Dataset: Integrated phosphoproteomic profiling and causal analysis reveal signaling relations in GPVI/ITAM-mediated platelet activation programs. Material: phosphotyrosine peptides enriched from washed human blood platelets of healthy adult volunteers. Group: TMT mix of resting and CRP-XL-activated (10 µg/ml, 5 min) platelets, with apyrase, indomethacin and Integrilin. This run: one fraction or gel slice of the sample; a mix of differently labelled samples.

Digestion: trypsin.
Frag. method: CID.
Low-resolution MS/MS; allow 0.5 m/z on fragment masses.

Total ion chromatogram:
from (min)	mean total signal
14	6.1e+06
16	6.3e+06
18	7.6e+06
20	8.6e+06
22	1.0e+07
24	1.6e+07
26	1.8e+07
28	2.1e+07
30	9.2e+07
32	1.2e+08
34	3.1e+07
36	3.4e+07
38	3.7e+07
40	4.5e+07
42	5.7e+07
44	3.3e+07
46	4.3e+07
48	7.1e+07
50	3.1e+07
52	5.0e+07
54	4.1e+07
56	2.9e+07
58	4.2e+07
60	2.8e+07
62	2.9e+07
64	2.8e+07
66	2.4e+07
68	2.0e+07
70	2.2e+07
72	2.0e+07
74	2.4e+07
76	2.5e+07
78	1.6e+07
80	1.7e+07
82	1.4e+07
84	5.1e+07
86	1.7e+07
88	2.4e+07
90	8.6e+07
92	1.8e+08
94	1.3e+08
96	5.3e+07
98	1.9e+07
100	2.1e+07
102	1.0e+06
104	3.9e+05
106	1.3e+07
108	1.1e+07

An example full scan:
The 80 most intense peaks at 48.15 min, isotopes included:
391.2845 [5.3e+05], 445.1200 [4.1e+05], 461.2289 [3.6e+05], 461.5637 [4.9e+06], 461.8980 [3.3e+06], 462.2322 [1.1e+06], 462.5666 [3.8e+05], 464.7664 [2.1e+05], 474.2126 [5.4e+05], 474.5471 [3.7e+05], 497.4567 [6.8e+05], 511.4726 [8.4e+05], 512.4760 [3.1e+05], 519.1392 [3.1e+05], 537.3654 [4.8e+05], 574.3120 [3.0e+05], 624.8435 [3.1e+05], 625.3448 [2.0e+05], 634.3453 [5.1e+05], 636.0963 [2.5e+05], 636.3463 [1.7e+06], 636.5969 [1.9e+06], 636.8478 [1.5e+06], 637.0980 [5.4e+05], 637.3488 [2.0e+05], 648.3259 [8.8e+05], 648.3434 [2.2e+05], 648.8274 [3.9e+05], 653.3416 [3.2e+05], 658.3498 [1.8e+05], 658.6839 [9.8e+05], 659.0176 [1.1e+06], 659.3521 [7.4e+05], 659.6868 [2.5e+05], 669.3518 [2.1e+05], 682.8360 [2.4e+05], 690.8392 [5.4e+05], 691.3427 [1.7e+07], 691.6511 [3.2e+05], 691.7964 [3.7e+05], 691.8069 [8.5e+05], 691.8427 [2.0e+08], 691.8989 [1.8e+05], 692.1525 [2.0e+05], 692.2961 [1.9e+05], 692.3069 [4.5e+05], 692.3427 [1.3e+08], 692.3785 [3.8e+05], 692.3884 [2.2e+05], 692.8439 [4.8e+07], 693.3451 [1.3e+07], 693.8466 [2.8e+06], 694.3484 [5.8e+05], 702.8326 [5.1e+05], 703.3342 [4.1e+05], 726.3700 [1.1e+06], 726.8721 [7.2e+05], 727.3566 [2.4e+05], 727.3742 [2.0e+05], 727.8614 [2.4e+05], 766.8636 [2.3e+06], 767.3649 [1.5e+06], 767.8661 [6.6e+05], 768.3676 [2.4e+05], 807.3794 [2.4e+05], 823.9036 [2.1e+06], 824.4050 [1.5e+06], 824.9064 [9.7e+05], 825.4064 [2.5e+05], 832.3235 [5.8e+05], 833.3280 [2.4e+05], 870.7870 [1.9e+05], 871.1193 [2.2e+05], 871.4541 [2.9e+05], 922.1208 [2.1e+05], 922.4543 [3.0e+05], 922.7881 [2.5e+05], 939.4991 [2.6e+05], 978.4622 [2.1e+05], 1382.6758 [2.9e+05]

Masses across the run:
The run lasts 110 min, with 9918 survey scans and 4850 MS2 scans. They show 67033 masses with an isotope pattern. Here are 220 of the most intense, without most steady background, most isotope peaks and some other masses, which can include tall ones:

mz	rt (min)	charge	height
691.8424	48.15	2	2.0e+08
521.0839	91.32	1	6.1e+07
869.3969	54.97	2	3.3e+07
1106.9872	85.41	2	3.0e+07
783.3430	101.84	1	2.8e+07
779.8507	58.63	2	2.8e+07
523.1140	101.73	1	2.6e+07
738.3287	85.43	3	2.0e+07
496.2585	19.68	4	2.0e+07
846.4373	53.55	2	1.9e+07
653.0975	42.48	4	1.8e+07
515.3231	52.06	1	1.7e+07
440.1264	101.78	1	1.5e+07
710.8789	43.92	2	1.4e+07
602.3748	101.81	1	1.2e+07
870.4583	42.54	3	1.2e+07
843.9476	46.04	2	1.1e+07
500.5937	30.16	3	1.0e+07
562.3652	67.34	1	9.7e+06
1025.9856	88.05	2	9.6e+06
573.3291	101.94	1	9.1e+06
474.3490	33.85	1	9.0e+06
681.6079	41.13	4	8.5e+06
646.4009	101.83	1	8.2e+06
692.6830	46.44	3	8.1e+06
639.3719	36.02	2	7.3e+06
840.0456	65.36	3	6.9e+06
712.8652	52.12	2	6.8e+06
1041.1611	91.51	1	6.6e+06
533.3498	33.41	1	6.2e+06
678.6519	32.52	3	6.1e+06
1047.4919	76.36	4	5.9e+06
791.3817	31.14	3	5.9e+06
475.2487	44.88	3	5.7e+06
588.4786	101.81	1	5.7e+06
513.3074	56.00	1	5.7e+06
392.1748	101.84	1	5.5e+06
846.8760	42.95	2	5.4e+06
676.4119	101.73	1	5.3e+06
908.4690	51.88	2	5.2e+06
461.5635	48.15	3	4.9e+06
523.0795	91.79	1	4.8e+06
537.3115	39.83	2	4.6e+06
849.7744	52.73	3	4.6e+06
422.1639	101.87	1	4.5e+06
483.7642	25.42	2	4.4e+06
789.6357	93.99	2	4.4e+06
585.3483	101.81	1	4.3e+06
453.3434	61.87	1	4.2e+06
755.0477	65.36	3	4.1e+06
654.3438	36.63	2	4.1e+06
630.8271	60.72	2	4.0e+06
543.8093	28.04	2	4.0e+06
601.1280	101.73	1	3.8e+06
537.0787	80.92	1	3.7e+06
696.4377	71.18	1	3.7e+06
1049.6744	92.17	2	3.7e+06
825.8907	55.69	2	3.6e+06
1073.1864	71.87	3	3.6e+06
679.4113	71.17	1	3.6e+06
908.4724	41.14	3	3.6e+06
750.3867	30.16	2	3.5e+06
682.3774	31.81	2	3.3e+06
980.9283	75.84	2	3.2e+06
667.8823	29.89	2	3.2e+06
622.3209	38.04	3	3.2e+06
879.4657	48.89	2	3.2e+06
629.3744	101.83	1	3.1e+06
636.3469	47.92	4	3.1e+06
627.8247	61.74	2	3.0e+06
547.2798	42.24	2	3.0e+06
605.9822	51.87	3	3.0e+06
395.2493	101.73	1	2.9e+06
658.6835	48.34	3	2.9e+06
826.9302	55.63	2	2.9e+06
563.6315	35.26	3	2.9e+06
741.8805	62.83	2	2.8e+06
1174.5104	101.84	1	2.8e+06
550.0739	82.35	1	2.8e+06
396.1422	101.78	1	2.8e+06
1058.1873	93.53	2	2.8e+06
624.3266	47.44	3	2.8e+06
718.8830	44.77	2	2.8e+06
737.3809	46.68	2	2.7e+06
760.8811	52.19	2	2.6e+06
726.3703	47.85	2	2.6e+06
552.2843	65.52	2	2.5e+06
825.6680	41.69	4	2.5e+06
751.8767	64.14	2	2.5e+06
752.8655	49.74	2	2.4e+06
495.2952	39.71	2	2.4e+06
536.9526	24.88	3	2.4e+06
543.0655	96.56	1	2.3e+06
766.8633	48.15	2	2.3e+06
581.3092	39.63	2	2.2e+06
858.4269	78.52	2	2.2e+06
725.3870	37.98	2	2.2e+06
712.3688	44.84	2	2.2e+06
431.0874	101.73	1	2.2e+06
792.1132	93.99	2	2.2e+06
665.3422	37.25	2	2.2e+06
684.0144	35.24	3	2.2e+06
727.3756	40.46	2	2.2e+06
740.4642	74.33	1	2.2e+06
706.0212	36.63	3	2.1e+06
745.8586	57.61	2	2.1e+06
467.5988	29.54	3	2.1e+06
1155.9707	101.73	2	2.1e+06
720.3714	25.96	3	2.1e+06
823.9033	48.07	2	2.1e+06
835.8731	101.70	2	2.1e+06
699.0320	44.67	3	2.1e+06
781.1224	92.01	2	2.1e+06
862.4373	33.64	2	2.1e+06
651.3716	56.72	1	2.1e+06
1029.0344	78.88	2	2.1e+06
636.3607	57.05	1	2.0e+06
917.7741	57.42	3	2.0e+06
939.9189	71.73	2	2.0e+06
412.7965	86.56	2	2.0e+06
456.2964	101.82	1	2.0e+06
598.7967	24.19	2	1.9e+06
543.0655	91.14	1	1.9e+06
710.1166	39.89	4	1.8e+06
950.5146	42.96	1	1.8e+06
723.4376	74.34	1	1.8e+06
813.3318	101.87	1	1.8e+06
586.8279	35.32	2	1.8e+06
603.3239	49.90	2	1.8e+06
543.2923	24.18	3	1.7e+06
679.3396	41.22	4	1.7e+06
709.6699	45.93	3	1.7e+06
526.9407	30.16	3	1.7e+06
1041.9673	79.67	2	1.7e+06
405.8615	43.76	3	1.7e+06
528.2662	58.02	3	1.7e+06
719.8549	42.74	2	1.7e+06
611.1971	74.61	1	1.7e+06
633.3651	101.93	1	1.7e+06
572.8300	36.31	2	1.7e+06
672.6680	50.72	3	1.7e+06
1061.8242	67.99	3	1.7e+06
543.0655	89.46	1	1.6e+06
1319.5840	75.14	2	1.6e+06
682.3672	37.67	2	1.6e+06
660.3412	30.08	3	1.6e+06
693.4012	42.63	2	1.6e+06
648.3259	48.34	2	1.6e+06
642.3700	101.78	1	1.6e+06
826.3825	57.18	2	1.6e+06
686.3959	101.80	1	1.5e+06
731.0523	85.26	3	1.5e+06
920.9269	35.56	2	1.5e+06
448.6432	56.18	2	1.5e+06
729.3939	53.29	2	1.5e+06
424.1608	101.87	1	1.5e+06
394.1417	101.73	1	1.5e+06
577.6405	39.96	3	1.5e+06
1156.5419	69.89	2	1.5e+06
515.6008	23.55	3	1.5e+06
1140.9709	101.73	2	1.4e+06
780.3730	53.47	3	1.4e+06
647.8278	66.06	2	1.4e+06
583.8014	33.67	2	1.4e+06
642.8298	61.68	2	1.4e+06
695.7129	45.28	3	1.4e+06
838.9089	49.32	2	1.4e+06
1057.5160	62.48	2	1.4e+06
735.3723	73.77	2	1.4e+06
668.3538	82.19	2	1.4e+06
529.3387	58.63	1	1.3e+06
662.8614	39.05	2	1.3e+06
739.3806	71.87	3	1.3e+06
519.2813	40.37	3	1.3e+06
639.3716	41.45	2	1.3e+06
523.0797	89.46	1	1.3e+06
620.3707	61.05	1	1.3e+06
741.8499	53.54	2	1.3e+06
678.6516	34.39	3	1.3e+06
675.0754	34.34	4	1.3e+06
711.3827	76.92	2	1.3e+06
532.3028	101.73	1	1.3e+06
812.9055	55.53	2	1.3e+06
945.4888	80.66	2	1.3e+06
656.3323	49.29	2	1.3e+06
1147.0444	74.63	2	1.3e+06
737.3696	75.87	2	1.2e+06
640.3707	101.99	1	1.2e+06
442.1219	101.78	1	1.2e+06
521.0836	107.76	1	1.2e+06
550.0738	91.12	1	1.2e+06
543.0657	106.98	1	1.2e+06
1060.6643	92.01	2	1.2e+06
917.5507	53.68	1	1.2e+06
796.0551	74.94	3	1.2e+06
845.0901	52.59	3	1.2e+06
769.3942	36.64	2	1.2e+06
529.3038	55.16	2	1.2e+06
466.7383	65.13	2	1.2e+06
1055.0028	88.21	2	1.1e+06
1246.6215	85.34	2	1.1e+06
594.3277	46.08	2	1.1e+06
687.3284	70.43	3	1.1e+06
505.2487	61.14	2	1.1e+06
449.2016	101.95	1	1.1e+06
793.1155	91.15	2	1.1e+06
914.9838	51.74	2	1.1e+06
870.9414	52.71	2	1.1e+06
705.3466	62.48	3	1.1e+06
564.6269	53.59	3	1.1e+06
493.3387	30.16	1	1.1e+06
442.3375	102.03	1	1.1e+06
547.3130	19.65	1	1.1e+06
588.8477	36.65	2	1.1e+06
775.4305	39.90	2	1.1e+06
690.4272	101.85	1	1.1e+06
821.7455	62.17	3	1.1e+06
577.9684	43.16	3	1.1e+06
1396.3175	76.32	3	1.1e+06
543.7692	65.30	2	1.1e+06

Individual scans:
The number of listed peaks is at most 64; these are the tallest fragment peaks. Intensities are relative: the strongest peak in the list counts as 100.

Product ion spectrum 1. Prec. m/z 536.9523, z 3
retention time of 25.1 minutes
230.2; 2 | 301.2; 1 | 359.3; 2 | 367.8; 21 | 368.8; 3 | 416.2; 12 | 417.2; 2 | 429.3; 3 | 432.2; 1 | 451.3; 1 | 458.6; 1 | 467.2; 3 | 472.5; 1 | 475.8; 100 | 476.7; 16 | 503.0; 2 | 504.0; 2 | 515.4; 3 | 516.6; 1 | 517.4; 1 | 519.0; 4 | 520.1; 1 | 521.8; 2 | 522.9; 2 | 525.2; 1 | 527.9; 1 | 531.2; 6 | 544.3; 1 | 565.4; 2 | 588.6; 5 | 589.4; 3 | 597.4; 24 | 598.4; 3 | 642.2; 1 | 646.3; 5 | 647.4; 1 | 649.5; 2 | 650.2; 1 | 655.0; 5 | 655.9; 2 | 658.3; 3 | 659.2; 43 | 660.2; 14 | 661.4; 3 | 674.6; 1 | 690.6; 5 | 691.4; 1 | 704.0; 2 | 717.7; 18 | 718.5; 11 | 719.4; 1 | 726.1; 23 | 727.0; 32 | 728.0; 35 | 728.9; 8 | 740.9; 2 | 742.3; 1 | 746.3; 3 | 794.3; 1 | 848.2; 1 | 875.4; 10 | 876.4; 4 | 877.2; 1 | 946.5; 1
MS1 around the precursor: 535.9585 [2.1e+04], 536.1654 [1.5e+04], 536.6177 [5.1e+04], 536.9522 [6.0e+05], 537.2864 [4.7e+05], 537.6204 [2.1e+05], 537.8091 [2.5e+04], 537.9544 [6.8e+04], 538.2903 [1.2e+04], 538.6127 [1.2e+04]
Top hit: (tmt)-ADQDSEAMK(tmt)R
Probability: 99%
Source protein: Talin-1 (TLN1, Q9Y490)
Labelled peaks: y4(2+) at 367.8, b2 at 416.2, b2 M+1 at 417.2, b6-18(2+) at 429.3, y6(2+) at 475.8, y8(2+) at 597.4, y9(2+) at 655.0, b4 at 659.2, b4 M+1 at 660.2, b9(2+) at 717.7, b5 at 746.3, b6 at 875.4, b6 M+1 at 876.4

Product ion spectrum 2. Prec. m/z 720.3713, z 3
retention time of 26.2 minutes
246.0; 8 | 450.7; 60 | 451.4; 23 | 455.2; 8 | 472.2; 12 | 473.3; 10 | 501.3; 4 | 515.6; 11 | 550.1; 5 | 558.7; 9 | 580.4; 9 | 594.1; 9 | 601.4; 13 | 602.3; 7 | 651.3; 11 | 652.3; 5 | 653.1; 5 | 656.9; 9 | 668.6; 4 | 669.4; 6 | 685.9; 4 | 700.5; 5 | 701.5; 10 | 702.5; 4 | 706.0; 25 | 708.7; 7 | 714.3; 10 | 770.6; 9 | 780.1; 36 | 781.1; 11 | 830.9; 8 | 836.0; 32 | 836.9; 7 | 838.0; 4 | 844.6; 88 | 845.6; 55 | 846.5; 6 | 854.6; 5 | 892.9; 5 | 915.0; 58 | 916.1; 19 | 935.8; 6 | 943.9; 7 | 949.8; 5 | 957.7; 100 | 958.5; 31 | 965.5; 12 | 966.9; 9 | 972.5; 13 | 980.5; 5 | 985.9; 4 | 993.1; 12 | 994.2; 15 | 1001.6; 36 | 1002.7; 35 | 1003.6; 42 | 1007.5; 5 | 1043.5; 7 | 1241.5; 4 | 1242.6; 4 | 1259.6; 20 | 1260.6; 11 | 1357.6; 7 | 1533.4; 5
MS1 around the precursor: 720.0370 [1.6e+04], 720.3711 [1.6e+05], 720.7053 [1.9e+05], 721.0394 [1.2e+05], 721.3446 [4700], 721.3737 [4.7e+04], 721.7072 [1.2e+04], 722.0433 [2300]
Top hit: (tmt)-TPK(tmt)DESANQEEPEAR
Probability: 99%
Source protein: Vasodilator-stimulated phosphoprotein (VASP, P50552)
Labelled peaks: y2 at 246.0, b4(2+) at 450.7, y4-17 at 455.2, y4 at 472.2, b5(2+) at 515.6, y5 at 601.4, y5 M+1 at 602.3, b8(2+) at 651.3, b10(2+) at 780.1, b11(2+) at 844.6, b12(2+) at 892.9, y14(2+) at 915.0, b13(2+) at 957.7, y8 at 972.5, b14(2+) at 993.1, a5 at 1001.6, y9 at 1043.5, y11-18 at 1241.5, y11-18 M+1 at 1242.6, y11 at 1259.6, y11 M+1 at 1260.6, y12-17 at 1357.6

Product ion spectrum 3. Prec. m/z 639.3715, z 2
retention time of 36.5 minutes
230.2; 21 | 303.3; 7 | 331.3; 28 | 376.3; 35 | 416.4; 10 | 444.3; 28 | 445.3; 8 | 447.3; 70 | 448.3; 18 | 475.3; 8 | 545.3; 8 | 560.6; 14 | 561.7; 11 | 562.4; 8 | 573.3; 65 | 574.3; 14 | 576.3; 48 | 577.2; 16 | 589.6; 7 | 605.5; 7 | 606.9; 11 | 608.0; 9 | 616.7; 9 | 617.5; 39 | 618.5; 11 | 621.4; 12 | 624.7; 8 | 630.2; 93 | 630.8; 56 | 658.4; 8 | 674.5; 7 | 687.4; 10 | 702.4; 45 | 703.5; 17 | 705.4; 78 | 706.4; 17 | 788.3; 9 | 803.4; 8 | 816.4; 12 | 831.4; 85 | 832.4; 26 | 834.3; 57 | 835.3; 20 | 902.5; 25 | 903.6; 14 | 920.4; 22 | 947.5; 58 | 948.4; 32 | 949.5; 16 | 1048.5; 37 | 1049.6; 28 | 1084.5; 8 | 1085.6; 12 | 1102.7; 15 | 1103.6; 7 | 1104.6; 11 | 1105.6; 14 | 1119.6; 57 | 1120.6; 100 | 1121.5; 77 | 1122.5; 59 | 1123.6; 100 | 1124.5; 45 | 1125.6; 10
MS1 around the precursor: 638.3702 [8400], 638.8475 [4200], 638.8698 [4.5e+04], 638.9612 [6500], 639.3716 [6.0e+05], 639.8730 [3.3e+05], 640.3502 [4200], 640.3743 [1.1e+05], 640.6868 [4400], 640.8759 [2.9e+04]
Top hit: (tmt)-TLEEEAK(tmt)
Probability: 99%
Source protein: Myosin-9 (MYH9, P35579)
Labelled peaks: a1 at 303.3, b1 at 331.3, y1 at 376.3, a2 at 416.4, b2 at 444.3, b2 M+1 at 445.3, y2 at 447.3, y2 M+1 at 448.3, a3 at 545.3, b3 at 573.3, b3 M+1 at 574.3, y3 at 576.3, y3 M+1 at 577.2, parent-18(2+) at 630.2, a4 at 674.5, y4-18 at 687.4, b4 at 702.4, b4 M+1 at 703.5, y4 at 705.4, y4 M+1 at 706.4, a5 at 803.4, y5-18 at 816.4, b5 at 831.4, b5 M+1 at 832.4, y5 at 834.3, y5 M+1 at 835.3, b6 at 902.5, b6 M+1 at 903.6, y6 at 947.5, y6 M+1 at 948.4

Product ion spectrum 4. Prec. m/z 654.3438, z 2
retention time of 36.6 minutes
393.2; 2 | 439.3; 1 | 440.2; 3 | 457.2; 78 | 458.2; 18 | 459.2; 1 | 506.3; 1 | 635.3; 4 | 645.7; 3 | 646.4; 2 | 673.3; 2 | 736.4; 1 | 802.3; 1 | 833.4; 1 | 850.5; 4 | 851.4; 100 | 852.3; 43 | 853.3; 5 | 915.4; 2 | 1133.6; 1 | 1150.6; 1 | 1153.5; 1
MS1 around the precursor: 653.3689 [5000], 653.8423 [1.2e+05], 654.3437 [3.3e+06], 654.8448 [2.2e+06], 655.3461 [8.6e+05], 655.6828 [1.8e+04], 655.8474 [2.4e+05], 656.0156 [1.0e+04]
Top hit: (tmt)-YIETDPANR
Probability: 99%
Source protein: Gelsolin (GSN, P06396)
Labelled peaks: b1 at 393.2, y4-17 at 440.2, y4 at 457.2, y4 M+1 at 458.2, b2 at 506.3, b3 at 635.3, b4 at 736.4, b5-18 at 833.4, b5 at 851.4, b5 M+1 at 852.3, b8 at 1133.6

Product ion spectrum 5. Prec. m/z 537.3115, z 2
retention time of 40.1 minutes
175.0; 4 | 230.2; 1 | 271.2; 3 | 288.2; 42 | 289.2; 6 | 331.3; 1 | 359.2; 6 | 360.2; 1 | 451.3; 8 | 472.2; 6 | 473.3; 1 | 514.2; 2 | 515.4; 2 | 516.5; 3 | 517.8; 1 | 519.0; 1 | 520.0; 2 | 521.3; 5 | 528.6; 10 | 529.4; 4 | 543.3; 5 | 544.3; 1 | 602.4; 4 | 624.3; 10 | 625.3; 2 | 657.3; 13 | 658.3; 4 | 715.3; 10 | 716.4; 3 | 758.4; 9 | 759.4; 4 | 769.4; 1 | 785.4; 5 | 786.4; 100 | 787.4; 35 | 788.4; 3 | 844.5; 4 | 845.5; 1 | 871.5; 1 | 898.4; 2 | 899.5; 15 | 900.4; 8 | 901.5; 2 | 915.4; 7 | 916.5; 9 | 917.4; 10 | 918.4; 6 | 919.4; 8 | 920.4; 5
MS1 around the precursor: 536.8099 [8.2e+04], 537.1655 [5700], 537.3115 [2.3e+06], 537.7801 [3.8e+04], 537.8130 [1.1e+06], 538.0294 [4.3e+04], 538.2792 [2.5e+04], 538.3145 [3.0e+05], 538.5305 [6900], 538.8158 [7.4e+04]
Top hit: (tmt)-ELANELR
Probability: 95%
Source protein: Thrombospondin-1 (THBS1, P07996) (or a close relative)
Labelled peaks: y1 at 175.0, y2-17 at 271.2, y2 at 288.2, b1 at 359.2, b1 M+1 at 360.2, b2 at 472.2, b2 M+1 at 473.3, parent-18(2+) at 528.6, b3 at 543.3, b3 M+1 at 544.3, y5 at 602.4, b4 at 657.3, b4 M+1 at 658.3, y6 at 715.3, y6 M+1 at 716.4, a5 at 758.4, b5 at 786.4, b5 M+1 at 787.4, b6 at 899.5, b6 M+1 at 900.4

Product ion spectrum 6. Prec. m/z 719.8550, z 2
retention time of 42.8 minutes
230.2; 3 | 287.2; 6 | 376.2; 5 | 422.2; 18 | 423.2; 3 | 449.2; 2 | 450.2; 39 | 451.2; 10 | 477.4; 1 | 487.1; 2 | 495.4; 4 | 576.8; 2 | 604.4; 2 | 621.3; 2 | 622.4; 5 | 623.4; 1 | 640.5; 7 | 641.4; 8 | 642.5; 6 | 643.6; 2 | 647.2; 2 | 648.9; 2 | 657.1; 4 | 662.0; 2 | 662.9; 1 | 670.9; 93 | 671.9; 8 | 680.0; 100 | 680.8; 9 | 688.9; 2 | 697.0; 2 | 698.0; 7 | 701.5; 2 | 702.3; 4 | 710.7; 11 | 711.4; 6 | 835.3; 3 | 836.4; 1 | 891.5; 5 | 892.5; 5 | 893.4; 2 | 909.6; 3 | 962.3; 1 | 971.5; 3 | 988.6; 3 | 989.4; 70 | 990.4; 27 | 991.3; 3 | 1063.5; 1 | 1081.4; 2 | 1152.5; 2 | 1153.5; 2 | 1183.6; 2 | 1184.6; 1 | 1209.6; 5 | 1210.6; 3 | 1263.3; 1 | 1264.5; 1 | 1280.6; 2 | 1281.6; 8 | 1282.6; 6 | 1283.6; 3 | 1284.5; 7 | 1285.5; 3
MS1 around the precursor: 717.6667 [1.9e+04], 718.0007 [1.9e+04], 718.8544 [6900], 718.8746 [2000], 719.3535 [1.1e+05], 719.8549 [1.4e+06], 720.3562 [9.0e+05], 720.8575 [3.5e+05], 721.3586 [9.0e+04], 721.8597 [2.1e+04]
Top hit: (tmt)-GYPGDY(ph)TK(tmt)
Probability: 98%
Source protein: Trifunctional purine biosynthetic protein adenosine-3 (GART, P22102)
Labelled peaks: b1 at 287.2, y1 at 376.2, a2 at 422.2, b2 at 450.2, b2 M+1 at 451.2, b4 at 604.4, parent-18(2+) at 710.7, y4 at 835.3, y4 M+1 at 836.4, y6-18 at 971.5, y6 at 989.4, y6 M+1 at 990.4

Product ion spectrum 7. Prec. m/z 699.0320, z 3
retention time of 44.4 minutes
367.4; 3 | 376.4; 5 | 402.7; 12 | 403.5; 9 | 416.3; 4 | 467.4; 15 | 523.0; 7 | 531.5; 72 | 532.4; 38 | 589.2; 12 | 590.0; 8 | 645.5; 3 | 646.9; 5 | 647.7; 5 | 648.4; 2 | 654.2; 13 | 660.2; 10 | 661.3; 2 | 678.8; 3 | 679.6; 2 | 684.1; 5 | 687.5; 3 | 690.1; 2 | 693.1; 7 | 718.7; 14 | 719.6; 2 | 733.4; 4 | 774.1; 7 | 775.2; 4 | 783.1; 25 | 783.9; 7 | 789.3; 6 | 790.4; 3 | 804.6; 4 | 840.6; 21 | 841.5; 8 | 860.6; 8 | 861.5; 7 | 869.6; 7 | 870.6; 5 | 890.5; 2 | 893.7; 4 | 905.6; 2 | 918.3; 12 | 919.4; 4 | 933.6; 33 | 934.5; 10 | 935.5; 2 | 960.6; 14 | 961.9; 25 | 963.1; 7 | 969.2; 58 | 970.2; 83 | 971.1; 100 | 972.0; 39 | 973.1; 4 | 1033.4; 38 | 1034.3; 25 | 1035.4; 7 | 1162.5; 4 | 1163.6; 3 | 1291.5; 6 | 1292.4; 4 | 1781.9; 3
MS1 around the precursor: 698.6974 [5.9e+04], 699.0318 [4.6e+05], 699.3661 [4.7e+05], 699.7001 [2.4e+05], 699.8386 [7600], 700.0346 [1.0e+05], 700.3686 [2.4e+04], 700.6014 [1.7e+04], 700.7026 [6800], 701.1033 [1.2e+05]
Top hit: (tmt)-WDEEEDEEAK(tmt)K(tmt)
Probability: 99%
Source protein: Filamin-A (FLNA, P21333)
Labelled peaks: y2(2+) at 367.4, y1 at 376.4, y3(2+) at 402.7, b1 at 416.3, y4(2+) at 467.4, y5(2+) at 531.5, y6(2+) at 589.2, y7(2+) at 654.2, b3 at 660.2, b3 M+1 at 661.3, y8(2+) at 718.7, y2 at 733.4, y9(2+) at 783.1, b4 at 789.3, b4 M+1 at 790.4, y3 at 804.6, y10(2+) at 840.6, b10(2+) at 860.6, b5 at 918.3, b5 M+1 at 919.4, y4 at 933.6, y4 M+1 at 934.5, b6 at 1033.4, b6 M+1 at 1034.3, b7 at 1162.5, b7 M+1 at 1163.6, b8 at 1291.5, b8 M+1 at 1292.4

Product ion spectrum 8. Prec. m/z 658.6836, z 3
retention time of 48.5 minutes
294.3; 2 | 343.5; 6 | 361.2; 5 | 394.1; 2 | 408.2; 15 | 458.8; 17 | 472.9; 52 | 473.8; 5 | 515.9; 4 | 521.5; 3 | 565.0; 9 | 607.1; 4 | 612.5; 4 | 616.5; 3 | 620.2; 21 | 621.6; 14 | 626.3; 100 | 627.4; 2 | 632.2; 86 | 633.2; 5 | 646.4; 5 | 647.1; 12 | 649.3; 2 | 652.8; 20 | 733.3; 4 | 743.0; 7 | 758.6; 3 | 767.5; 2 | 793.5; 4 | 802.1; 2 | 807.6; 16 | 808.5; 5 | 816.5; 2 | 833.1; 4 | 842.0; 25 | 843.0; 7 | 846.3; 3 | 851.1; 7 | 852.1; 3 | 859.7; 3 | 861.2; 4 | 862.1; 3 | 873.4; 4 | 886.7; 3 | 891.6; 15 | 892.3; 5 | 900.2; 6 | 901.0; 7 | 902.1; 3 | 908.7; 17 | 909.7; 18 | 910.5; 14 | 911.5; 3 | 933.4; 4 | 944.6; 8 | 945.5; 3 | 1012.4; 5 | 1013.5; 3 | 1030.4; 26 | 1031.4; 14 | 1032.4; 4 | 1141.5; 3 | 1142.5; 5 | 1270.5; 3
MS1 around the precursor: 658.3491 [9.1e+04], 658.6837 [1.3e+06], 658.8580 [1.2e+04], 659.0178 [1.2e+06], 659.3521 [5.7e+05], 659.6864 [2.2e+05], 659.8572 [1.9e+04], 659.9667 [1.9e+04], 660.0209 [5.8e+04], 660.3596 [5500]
Top hit: (tmt)-K(tmt)VEEPSIY(ph)ESVR
Probability: 99%
Source protein: Dual adapter for phosphotyrosine and 3-phosphotyrosine and 3-phosphoinositide (DAPP1, Q9UN19)
Labelled peaks: y3 at 361.2, b3(2+) at 408.2, b4(2+) at 472.9, y8(2+) at 515.9, b6(2+) at 565.0, b7(2+) at 621.6, parent-18(3+) at 652.8, y5 at 733.3, b8(2+) at 743.0, b9(2+) at 807.6, b10-18(2+) at 842.0, y6 at 846.3, b10(2+) at 851.1, b11-18(2+) at 891.6, y7 at 933.4, b4 at 944.6, b4 M+1 at 945.5, y8 at 1030.4, y8 M+1 at 1031.4

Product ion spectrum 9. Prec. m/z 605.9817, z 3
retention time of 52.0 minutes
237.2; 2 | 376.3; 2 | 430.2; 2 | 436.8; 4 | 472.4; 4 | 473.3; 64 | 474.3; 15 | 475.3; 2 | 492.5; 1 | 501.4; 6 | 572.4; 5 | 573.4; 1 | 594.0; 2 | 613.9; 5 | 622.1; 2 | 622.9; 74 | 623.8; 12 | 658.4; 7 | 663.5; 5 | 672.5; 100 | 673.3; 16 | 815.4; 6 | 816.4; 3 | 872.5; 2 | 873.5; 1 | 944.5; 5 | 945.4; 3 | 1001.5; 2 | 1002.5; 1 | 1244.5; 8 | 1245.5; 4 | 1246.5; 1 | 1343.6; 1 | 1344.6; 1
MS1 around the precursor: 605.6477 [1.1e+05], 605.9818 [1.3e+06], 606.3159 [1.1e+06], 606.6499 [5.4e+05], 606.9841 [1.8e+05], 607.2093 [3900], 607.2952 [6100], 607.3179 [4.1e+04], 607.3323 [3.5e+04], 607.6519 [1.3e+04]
Top hit: (tmt)-AELGSQEGY(ph)VPK(tmt)
Probability: 99%
Source protein: GRB2-related adapter protein 2 (GRAP2, O75791)
Labelled peaks: y5(2+) at 436.8, y2 at 473.3, y2 M+1 at 474.3, y3 at 572.4, y3 M+1 at 573.4, b9-18(2+) at 613.9, b9(2+) at 622.9, b10-18(2+) at 663.5, b10(2+) at 672.5, y5 at 872.5, y5 M+1 at 873.5, b7 at 944.5, b7 M+1 at 945.4, b9 at 1244.5, b9 M+1 at 1245.5, b10 at 1343.6, b10 M+1 at 1344.6

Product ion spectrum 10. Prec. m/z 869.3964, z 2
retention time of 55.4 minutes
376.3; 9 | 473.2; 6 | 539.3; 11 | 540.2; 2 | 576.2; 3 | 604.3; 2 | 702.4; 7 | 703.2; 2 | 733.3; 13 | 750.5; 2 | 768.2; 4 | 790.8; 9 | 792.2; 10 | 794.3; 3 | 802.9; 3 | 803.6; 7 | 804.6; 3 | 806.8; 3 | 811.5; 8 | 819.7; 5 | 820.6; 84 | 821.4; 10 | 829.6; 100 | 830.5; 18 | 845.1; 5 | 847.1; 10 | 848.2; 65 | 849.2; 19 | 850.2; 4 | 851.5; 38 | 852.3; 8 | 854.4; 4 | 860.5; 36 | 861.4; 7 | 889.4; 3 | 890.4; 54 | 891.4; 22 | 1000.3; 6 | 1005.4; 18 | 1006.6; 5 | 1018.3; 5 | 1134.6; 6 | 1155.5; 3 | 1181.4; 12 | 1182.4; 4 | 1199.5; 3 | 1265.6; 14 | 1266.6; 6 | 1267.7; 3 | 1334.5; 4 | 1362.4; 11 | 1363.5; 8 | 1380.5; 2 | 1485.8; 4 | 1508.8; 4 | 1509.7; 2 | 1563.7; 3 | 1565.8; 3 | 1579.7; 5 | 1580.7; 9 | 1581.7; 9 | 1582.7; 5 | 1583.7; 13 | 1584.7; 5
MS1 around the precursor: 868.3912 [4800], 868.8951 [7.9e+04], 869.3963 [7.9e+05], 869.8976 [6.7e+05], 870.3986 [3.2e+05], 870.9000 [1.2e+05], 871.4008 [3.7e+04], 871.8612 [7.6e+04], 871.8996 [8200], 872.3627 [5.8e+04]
Top hit: (tmt)-Y(ph)MEDSTYYK(tmt)
Probability: 99%
Source protein: Focal adhesion kinase 1 (PTK2, Q05397)
Labelled peaks: y1 at 376.3, b1 at 473.2, y2 at 539.3, y2 M+1 at 540.2, a2 at 576.2, b2 at 604.3, y3 at 702.4, b3 at 733.3, b4 at 848.2, b4 M+1 at 849.2, parent-18(2+) at 860.5, y5 at 890.4, y5 M+1 at 891.4, y6 at 1005.4, y6 M+1 at 1006.6, b6-18 at 1018.3, y7 at 1134.6, b7-18 at 1181.4, b7-18 M+1 at 1182.4, b7 at 1199.5, y8 at 1265.6, y8 M+1 at 1266.6, a8 at 1334.5, b8 at 1362.4, b8 M+1 at 1363.5

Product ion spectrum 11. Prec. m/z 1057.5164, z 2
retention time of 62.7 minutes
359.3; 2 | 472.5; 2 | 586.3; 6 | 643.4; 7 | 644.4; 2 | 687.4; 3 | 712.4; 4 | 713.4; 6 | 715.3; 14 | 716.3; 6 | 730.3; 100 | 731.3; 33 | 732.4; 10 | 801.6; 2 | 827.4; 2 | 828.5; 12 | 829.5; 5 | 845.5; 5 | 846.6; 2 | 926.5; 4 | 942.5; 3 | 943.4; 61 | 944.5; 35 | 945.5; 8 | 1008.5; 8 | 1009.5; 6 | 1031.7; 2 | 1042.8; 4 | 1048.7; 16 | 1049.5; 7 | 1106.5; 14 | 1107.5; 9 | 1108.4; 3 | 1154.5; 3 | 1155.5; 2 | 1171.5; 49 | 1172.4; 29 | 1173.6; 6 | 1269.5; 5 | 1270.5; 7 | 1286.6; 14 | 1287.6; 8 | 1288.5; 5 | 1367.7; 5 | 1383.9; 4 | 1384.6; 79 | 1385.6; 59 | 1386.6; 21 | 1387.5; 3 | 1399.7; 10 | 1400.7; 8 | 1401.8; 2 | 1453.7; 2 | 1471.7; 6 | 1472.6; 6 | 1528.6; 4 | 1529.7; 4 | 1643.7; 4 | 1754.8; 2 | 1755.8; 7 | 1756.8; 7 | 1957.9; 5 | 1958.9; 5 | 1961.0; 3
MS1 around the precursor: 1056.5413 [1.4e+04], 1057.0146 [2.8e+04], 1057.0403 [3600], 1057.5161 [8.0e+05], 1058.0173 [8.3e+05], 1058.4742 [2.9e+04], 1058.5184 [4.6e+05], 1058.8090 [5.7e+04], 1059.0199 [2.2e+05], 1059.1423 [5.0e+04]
Top hit: (tmt)-ELNELDYYDSPSVNAR
Probability: 99%
Source protein: Alpha-actinin-1 (ACTN1, P12814)
Labelled peaks: b1 at 359.3, b3 at 586.3, y6 at 643.4, y6 M+1 at 644.4, a4 at 687.4, y7-18 at 712.4, y7-17 at 713.4, b4 at 715.3, b4 M+1 at 716.3, y7 at 730.3, y7 M+1 at 731.3, y8-18 at 827.4, b5 at 828.5, b5 M+1 at 829.5, y8 at 845.5, y8 M+1 at 846.6, b6-17 at 926.5, b6 at 943.4, b6 M+1 at 944.5, y9 at 1008.5, y9 M+1 at 1009.5, parent-18(2+) at 1048.7, b7 at 1106.5, b7 M+1 at 1107.5, y10-17 at 1154.5, y10 at 1171.5, y10 M+1 at 1172.4, y11 at 1286.6, y11 M+1 at 1287.6, b9-17 at 1367.7, b9 at 1384.6, b9 M+1 at 1385.6, y12 at 1399.7, y12 M+1 at 1400.7, b10-18 at 1453.7, b10 at 1471.7, b10 M+1 at 1472.6, y13 at 1528.6, y13 M+1 at 1529.7, b13 at 1754.8, y15 at 1755.8, y15 M+1 at 1756.8

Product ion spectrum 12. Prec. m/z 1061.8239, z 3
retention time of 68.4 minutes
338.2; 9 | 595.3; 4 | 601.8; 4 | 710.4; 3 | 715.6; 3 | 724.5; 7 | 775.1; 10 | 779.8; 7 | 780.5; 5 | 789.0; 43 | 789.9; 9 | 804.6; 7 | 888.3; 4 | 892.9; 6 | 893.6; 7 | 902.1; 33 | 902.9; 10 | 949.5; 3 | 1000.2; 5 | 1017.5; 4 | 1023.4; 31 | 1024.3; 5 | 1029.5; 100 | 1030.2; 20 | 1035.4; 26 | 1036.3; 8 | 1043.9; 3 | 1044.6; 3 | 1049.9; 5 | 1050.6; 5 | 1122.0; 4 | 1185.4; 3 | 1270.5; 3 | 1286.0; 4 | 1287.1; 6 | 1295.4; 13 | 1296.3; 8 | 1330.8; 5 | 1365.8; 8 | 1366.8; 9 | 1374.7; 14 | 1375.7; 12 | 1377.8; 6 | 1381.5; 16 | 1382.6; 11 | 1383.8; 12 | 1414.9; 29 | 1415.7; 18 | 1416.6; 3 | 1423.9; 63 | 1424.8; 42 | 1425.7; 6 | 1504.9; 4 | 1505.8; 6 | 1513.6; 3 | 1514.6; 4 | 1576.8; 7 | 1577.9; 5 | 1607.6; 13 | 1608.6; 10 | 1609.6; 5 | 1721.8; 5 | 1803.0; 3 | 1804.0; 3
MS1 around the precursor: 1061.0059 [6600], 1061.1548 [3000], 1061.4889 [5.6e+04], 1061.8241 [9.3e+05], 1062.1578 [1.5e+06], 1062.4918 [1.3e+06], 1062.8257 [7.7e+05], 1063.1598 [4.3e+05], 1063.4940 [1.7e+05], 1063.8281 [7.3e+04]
Top hit: (tmt)-AELSYRGPVSGTEPEPVY(ph)SMEAADYR
Probability: 90%
Alternatives: (tmt)-AELSYRGPVSGTEPEPVYS(ph)MEAADYR (10%)
Same sequence; the site is what is uncertain.
Source protein: Src substrate cortactin (CTTN, Q14247)
Labelled peaks (first sequence): y2 at 338.2, y5 at 595.3, b9(2+) at 601.8, b13(2+) at 789.0, y13(2+) at 804.6, b15(2+) at 902.1, b6 at 949.5, b17(2+) at 1000.2, y9 at 1185.4, b21(2+) at 1295.4, b22(2+) at 1330.8, y24(2+) at 1377.8, y11 at 1381.5, y11 M+1 at 1382.6, b24(2+) at 1423.9, b13 at 1576.8, b13 M+1 at 1577.9, y13 at 1607.6, y13 M+1 at 1608.6, b15 at 1803.0, b15 M+1 at 1804.0

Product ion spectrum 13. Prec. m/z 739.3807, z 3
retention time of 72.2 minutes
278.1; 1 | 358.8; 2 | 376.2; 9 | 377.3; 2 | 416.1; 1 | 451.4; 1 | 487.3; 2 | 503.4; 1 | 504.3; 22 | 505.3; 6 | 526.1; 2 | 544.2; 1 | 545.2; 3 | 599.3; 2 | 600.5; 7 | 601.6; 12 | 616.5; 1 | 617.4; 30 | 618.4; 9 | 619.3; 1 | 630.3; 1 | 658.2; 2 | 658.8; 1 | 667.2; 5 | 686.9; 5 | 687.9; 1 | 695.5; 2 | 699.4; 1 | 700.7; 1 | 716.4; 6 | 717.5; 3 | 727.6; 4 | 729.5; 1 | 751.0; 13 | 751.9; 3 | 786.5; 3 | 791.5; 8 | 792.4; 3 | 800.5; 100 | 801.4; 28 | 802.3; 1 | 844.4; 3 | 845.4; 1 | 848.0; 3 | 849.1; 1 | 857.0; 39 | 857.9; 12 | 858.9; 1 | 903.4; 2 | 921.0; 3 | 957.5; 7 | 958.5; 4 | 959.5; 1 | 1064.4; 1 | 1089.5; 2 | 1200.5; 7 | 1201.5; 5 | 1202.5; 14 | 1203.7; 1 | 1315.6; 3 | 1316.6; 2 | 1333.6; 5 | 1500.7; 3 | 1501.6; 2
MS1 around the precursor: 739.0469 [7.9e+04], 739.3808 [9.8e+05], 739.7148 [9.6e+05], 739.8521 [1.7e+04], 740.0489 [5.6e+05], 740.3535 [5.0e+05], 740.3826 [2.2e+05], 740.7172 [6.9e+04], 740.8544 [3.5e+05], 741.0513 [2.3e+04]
Top hit: (tmt)-QLEEDLY(ph)DGQVLQK(tmt)
Probability: 99%
Source protein: Beta-parvin (PARVB, Q9HBI1)
Labelled peaks: y1 at 376.2, y1 M+1 at 377.3, y2-17 at 487.3, y2 at 504.3, y2 M+1 at 505.3, y3 at 617.4, y3 M+1 at 618.4, y4 at 716.4, y4 M+1 at 717.5, b10(2+) at 751.0, b11-18(2+) at 791.5, b11(2+) at 800.5, b5 at 844.4, b5 M+1 at 845.4, b12-18(2+) at 848.0, b12(2+) at 857.0, b6 at 957.5, b6 M+1 at 958.5, b7 at 1200.5, b7 M+1 at 1201.5, b8 at 1315.6, b8 M+1 at 1316.6, b10 at 1500.7, b10 M+1 at 1501.6

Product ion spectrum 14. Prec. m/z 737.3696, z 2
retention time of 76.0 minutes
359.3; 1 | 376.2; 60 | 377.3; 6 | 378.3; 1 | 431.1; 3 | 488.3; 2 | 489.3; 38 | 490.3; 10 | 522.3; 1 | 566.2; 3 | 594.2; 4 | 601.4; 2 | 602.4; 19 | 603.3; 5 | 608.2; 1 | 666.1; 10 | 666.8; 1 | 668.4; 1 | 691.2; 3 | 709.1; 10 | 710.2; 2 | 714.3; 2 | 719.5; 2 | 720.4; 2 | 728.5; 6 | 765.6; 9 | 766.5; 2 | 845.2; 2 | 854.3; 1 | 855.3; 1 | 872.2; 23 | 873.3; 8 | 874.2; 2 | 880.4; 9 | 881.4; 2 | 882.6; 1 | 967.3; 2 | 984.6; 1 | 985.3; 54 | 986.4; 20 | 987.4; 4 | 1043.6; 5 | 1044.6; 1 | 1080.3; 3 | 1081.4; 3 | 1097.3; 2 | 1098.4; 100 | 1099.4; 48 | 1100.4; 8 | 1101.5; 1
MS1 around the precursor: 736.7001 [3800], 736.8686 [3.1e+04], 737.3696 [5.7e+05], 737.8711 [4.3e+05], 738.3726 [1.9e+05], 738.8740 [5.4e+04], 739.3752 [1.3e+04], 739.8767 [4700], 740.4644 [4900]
Top hit: (ac)-TDGDYDYLIK(tmt)
Probability: 99%
Source protein: Ras-related protein Rab-27B (RAB27B, O00194)
Labelled peaks: y1 at 376.2, y1 M+1 at 377.3, b4 at 431.1, y2 at 489.3, y2 M+1 at 490.3, a5 at 566.2, b5 at 594.2, y3 at 602.4, y3 M+1 at 603.3, y9(2+) at 666.1, b6-18 at 691.2, b6 at 709.1, b6 M+1 at 710.2, parent-18(2+) at 728.5, y4 at 765.6, y4 M+1 at 766.5, b7-18 at 854.3, b7 at 872.2, b7 M+1 at 873.3, y5 at 880.4, y5 M+1 at 881.4, b8-18 at 967.3, b8 at 985.3, b8 M+1 at 986.4, y6 at 1043.6, y6 M+1 at 1044.6, b9-18 at 1080.3, b9 at 1098.4, b9 M+1 at 1099.4

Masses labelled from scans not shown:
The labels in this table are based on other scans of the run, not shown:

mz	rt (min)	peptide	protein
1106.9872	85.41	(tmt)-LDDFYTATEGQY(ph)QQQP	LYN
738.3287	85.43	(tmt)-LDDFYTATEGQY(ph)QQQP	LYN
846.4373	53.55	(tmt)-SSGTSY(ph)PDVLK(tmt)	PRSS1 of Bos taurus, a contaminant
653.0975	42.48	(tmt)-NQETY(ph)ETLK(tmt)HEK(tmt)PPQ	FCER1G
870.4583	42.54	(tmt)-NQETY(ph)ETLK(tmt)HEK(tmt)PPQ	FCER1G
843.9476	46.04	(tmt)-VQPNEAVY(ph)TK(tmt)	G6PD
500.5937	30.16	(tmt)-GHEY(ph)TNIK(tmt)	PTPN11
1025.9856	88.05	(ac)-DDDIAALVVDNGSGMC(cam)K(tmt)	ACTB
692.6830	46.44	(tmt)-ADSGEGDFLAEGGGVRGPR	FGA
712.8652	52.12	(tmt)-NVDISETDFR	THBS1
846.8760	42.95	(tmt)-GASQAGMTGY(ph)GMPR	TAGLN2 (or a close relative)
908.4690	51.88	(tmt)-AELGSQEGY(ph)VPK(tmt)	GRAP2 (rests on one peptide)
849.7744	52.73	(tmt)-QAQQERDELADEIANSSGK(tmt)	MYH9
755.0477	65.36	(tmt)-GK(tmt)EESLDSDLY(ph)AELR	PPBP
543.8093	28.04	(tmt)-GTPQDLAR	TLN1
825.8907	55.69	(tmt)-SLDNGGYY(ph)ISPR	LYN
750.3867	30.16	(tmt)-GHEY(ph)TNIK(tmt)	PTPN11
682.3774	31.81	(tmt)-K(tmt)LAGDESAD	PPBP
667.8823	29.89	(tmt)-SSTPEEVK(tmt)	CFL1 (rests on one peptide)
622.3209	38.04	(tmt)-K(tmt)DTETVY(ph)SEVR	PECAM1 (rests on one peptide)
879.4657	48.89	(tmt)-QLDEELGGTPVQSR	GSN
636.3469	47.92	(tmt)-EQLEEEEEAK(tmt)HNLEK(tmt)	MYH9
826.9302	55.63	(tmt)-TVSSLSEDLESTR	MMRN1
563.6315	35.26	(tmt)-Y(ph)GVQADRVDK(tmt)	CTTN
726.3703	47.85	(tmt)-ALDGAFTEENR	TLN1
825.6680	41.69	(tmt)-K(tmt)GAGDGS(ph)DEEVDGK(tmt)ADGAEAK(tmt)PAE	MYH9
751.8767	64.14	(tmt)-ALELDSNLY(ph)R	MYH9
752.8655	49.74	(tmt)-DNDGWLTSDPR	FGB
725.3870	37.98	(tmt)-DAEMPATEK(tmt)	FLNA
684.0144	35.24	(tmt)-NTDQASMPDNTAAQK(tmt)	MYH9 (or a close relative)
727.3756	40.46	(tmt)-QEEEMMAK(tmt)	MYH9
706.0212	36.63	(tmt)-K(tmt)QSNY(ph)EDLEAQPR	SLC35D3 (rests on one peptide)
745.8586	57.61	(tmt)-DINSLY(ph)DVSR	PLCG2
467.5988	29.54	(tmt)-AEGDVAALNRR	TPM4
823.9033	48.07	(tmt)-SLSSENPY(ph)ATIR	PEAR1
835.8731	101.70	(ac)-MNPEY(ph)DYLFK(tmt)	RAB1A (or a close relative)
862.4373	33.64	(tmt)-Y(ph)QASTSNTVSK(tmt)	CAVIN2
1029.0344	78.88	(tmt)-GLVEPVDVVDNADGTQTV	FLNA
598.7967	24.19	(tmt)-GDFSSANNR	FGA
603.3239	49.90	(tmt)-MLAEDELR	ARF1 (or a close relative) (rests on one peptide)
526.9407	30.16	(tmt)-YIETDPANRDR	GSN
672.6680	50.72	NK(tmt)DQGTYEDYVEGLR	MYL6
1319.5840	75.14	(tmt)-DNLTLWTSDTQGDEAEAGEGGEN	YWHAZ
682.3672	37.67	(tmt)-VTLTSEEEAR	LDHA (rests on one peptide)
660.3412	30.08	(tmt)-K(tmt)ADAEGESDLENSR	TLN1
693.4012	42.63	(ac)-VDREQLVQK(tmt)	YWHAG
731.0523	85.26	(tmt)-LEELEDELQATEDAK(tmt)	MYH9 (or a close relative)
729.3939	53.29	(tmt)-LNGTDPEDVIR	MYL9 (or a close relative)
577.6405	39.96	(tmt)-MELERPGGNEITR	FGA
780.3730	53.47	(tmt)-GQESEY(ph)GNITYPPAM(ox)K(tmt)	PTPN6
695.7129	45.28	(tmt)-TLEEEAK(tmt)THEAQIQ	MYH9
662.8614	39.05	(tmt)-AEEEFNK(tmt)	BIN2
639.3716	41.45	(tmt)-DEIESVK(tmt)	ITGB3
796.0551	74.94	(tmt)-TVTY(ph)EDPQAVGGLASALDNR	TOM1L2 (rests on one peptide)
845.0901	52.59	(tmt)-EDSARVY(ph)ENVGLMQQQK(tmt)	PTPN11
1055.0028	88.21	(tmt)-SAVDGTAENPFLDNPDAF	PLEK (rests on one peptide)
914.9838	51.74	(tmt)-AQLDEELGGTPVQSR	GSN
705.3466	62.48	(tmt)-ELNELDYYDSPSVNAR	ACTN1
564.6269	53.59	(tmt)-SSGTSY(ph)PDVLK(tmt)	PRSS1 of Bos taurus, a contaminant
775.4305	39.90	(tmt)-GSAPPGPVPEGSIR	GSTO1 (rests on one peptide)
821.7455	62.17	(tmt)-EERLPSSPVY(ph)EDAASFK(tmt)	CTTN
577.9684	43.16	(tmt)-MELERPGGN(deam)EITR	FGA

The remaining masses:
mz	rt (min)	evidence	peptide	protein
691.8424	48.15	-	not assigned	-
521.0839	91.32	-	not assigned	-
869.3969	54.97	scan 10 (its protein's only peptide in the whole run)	(tmt)-Y(ph)MEDSTYYK(tmt)	PTK2 (rests on one peptide)
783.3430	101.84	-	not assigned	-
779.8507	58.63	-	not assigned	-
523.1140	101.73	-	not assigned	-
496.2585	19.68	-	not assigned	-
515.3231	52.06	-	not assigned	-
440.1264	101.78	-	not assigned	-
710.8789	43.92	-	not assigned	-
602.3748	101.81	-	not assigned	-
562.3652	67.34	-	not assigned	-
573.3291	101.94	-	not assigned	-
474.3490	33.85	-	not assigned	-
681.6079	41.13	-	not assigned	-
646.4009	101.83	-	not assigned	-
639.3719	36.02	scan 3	(tmt)-TLEEEAK(tmt)	MYH9
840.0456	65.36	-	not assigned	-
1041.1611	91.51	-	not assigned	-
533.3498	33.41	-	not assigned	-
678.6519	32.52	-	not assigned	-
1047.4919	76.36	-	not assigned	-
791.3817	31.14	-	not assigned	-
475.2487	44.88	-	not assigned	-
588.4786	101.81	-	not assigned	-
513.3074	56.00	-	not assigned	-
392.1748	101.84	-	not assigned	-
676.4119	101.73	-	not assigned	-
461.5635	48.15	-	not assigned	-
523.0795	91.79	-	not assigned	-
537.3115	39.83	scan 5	(tmt)-ELANELR	THBS1 (or a close relative)
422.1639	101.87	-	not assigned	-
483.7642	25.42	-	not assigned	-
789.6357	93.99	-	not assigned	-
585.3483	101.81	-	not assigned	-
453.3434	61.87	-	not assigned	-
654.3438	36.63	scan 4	(tmt)-YIETDPANR	GSN
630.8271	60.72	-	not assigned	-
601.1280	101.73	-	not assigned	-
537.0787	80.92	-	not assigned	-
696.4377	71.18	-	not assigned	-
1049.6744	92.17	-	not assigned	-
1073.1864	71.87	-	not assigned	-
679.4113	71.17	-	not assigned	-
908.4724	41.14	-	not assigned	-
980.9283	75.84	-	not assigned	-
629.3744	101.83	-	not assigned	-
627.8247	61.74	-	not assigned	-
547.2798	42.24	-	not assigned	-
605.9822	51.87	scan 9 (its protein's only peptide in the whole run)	(tmt)-AELGSQEGY(ph)VPK(tmt)	GRAP2 (rests on one peptide)
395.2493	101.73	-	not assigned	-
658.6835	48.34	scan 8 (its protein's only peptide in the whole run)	(tmt)-K(tmt)VEEPSIY(ph)ESVR	DAPP1 (rests on one peptide)
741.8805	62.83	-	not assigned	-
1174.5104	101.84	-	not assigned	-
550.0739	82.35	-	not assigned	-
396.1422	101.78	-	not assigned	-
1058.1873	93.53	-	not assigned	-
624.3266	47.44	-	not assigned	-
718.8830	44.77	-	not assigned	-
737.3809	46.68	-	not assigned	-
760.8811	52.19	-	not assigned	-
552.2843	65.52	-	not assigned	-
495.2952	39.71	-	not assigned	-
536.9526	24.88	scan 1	(tmt)-ADQDSEAMK(tmt)R	TLN1
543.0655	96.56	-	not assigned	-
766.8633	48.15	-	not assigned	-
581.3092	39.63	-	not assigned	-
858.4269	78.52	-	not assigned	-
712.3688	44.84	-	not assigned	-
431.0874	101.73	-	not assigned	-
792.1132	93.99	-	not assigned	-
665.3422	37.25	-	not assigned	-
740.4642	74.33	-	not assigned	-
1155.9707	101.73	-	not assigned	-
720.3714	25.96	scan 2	(tmt)-TPK(tmt)DESANQEEPEAR	VASP
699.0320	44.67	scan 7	(tmt)-WDEEEDEEAK(tmt)K(tmt)	FLNA
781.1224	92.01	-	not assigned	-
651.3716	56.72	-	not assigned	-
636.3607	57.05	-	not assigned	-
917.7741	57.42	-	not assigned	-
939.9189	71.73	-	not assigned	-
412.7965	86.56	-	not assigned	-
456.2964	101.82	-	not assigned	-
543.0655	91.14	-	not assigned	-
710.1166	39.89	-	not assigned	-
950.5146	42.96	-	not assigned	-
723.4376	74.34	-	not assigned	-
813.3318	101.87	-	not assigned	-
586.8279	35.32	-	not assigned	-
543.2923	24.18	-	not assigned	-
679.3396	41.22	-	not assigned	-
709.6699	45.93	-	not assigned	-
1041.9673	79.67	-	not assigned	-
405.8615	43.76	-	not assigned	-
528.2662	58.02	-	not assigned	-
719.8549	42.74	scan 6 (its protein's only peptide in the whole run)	(tmt)-GYPGDY(ph)TK(tmt)	GART (rests on one peptide)
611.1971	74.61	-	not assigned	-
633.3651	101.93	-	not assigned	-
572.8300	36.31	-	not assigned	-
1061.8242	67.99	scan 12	(tmt)-AELSYRGPVSGTEPEPVY(ph)SMEAADYR (site uncertain)	CTTN
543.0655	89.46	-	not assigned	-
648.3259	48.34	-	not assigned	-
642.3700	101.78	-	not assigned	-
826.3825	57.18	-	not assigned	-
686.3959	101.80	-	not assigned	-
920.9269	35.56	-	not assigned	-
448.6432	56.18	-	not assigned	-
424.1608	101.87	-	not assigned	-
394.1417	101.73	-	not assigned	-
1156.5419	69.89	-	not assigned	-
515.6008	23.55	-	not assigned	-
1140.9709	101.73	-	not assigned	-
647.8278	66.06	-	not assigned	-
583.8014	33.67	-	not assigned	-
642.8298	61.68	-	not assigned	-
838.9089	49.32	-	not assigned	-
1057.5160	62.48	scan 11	(tmt)-ELNELDYYDSPSVNAR	ACTN1
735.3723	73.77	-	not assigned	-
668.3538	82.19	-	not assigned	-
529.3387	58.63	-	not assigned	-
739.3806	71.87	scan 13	(tmt)-QLEEDLY(ph)DGQVLQK(tmt)	PARVB
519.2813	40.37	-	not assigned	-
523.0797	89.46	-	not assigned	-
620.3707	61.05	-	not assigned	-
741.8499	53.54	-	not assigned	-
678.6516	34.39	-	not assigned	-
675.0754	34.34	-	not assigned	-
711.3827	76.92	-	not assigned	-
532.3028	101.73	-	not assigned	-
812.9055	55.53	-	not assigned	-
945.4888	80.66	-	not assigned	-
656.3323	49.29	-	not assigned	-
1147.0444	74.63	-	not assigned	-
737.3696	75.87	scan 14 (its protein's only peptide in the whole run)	(ac)-TDGDYDYLIK(tmt)	RAB27B (rests on one peptide)
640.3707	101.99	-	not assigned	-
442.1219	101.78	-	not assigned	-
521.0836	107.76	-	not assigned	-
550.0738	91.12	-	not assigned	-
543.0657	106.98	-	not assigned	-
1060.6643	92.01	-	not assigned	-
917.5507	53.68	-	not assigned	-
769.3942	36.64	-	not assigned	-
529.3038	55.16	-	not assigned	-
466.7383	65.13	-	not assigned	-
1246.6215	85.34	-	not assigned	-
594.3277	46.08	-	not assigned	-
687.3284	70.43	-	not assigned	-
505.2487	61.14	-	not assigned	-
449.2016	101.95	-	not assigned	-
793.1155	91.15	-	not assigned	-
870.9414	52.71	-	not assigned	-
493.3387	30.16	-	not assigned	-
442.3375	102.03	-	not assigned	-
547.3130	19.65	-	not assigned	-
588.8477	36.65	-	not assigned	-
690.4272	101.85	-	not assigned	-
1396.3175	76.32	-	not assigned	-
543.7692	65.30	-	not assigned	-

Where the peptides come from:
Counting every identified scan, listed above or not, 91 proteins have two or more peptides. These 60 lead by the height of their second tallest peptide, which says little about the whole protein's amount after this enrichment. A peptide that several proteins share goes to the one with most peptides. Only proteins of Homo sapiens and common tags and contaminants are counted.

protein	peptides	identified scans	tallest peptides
Actin, cytoplasmic 1 (ACTB, P60709)	7	37	2.0e+08 1.4e+08 9.6e+06
Myosin-9 (MYH9, P35579)	30	72	7.3e+06 4.6e+06 3.1e+06
Thrombospondin-1 (THBS1, P07996)	6	10	6.8e+06 4.6e+06 7.5e+05
High affinity immunoglobulin epsilon receptor subunit gamma (FCER1G, P30273)	4	9	1.8e+07 4.6e+06 1.8e+06
Tyrosine-protein kinase Lyn (LYN, P07948)	4	12	3.0e+07 3.6e+06 0
Tyrosine-protein kinase SYK (SYK, P43405)	4	11	8.4e+06 3.6e+06 0
Platelet basic protein (PPBP, P02775)	2	9	4.1e+06 3.3e+06
Gelsolin (GSN, P06396)	10	21	4.1e+06 3.2e+06 1.7e+06
Talin-1 (TLN1, Q9Y490)	17	31	4.0e+06 2.6e+06 2.4e+06
Filamin-A (FLNA, P21333)	16	29	2.2e+06 2.2e+06 2.1e+06
Fibrinogen alpha chain (FGA, P02671)	8	16	8.1e+06 1.9e+06 1.5e+06
Src substrate cortactin (CTTN, Q14247)	9	28	2.9e+06 1.7e+06 1.1e+06
Tropomyosin alpha-4 chain (TPM4, P67936)	5	10	2.1e+06 1.2e+06 5.6e+05
Tyrosine-protein phosphatase non-receptor type 11 (PTPN11, Q06124)	2	10	1.0e+07 1.2e+06
Platelet endothelial aggregation receptor 1 (PEAR1, Q5VY43)	3	6	2.1e+06 9.2e+05 2.5e+05
Integrin beta-3 (ITGB3, P05106)	3	4	1.3e+06 8.1e+05 7.3e+05
Caldesmon (CALD1, Q05682)	6	10	1.5e+06 8.0e+05 4.4e+05
Fermitin family homolog 3 (FERMT3, Q86UX7)	6	14	9.4e+05 7.2e+05 5.2e+05
Protein kinase C delta type (PRKCD, Q05655)	3	6	9.4e+05 7.1e+05 0
Alpha-actinin-1 (ACTN1, P12814)	7	15	1.4e+06 6.3e+05 5.1e+05
Myosin light polypeptide 6 (MYL6, P60660)	3	6	1.7e+06 5.7e+05 7.1e+04
Transgelin-2 (TAGLN2, P37802)	3	7	5.4e+06 5.4e+05 0
1-phosphatidylinositol 4,5-bisphosphate phosphodiesterase gamma-2 (PLCG2, P16885)	2	5	2.1e+06 5.3e+05
Multimerin-1 (MMRN1, Q13201)	6	10	2.9e+06 4.8e+05 1.6e+05
Vinculin (VCL, P18206)	3	5	2.0e+06 4.8e+05 3.3e+05
Vasodilator-stimulated phosphoprotein (VASP, P50552)	5	8	2.1e+06 4.7e+05 1.1e+05
Ras-related protein Rab-1A (RAB1A, P62820)	2	3	2.1e+06 4.7e+05
Fibrinogen beta chain (FGB, P02675)	5	7	2.4e+06 4.3e+05 2.1e+05
Bridging integrator 2 (BIN2, Q9UBW5)	4	5	1.3e+06 4.3e+05 8.4e+04
Moesin (MSN, P26038)	4	6	7.7e+05 4.2e+05 2.6e+05
Sarcoplasmic/endoplasmic reticulum calcium ATPase 2 (ATP2A2, P16615)	2	4	6.7e+05 3.9e+05
Serine protease 1 (PRSS1, P00760, Bos taurus), a common contaminant	2	6	1.9e+07 3.6e+05
Phosphoprotein associated with glycosphingolipid-enriched microdomains 1 (PAG1, Q9NWQ8)	2	5	3.9e+05 3.2e+05
Pyruvate kinase PKM (PKM, P14618)	2	3	6.0e+05 2.8e+05
Integrin alpha-IIb (ITGA2B, P08514)	2	2	5.6e+05 2.7e+05
Nexilin (NEXN, Q0ZGT2)	4	5	2.5e+05 2.4e+05 2.1e+05
Fructose-bisphosphate aldolase A (ALDOA, P04075)	4	6	3.1e+05 2.3e+05 9.5e+04
Clathrin light chain A (CLTA, P09496)	2	3	2.8e+05 2.1e+05
Caveolae-associated protein 2 (CAVIN2, O95810)	3	7	2.1e+06 2.0e+05 8.6e+04
Clathrin heavy chain 1 (CLTC, Q00610)	3	5	2.5e+05 2.0e+05 9.2e+04
Heat shock protein HSP 90-alpha (HSP90AA1, P07900)	2	3	7.6e+05 2.0e+05
Protein diaphanous homolog 1 (DIAPH1, O60610)	2	3	8.2e+05 2.0e+05
Tyrosine-protein kinase BTK (BTK, Q06187)	4	5	5.9e+05 1.9e+05 1.2e+05
Glucose-6-phosphate 1-dehydrogenase (G6PD, P11413)	2	6	1.1e+07 1.8e+05
FYN-binding protein 1 (FYB1, O15117)	4	7	4.9e+05 1.7e+05 1.7e+05
Tyrosine-protein phosphatase non-receptor type 6 (PTPN6, P29350)	2	11	1.4e+06 1.6e+05
AMP deaminase 2 (AMPD2, Q01433)	5	5	2.0e+05 1.6e+05 5.4e+04
Scaffold protein ILK (ILK, Q13418)	2	4	9.0e+05 1.6e+05
Kinesin-like protein KIF2A (KIF2A, O00139)	2	4	2.6e+05 1.6e+05
Ribonuclease inhibitor (RNH1, P13489)	2	2	2.2e+05 1.6e+05
Protein unc-13 homolog D (UNC13D, Q70J99)	2	5	2.0e+05 1.5e+05
Peptidyl-prolyl cis-trans isomerase A (PPIA, P62937)	2	3	7.2e+05 1.4e+05
Myotrophin (MTPN, P58546)	2	2	2.1e+05 1.4e+05
Coagulation factor V (F5, P12259)	3	4	6.2e+05 1.3e+05 7.8e+04
Phosphatidylinositol 5-phosphate 4-kinase type-2 alpha (PIP4K2A, P48426)	2	3	4.6e+05 1.3e+05
Docking protein 1 (DOK1, Q99704)	4	7	2.5e+05 1.2e+05 0
Inverted formin-2 (INF2, Q27J81)	4	6	2.1e+05 1.2e+05 5.6e+04
Isoform Beta-II of Protein kinase C beta type (PRKCB, P05771-2)	2	5	2.1e+05 1.2e+05
Staphylococcal nuclease domain-containing protein 1 (SND1, Q7KZF4)	3	4	7.4e+05 1.2e+05 9.7e+04
Ras GTPase-activating-like protein IQGAP2 (IQGAP2, Q13576)	2	3	1.8e+05 1.2e+05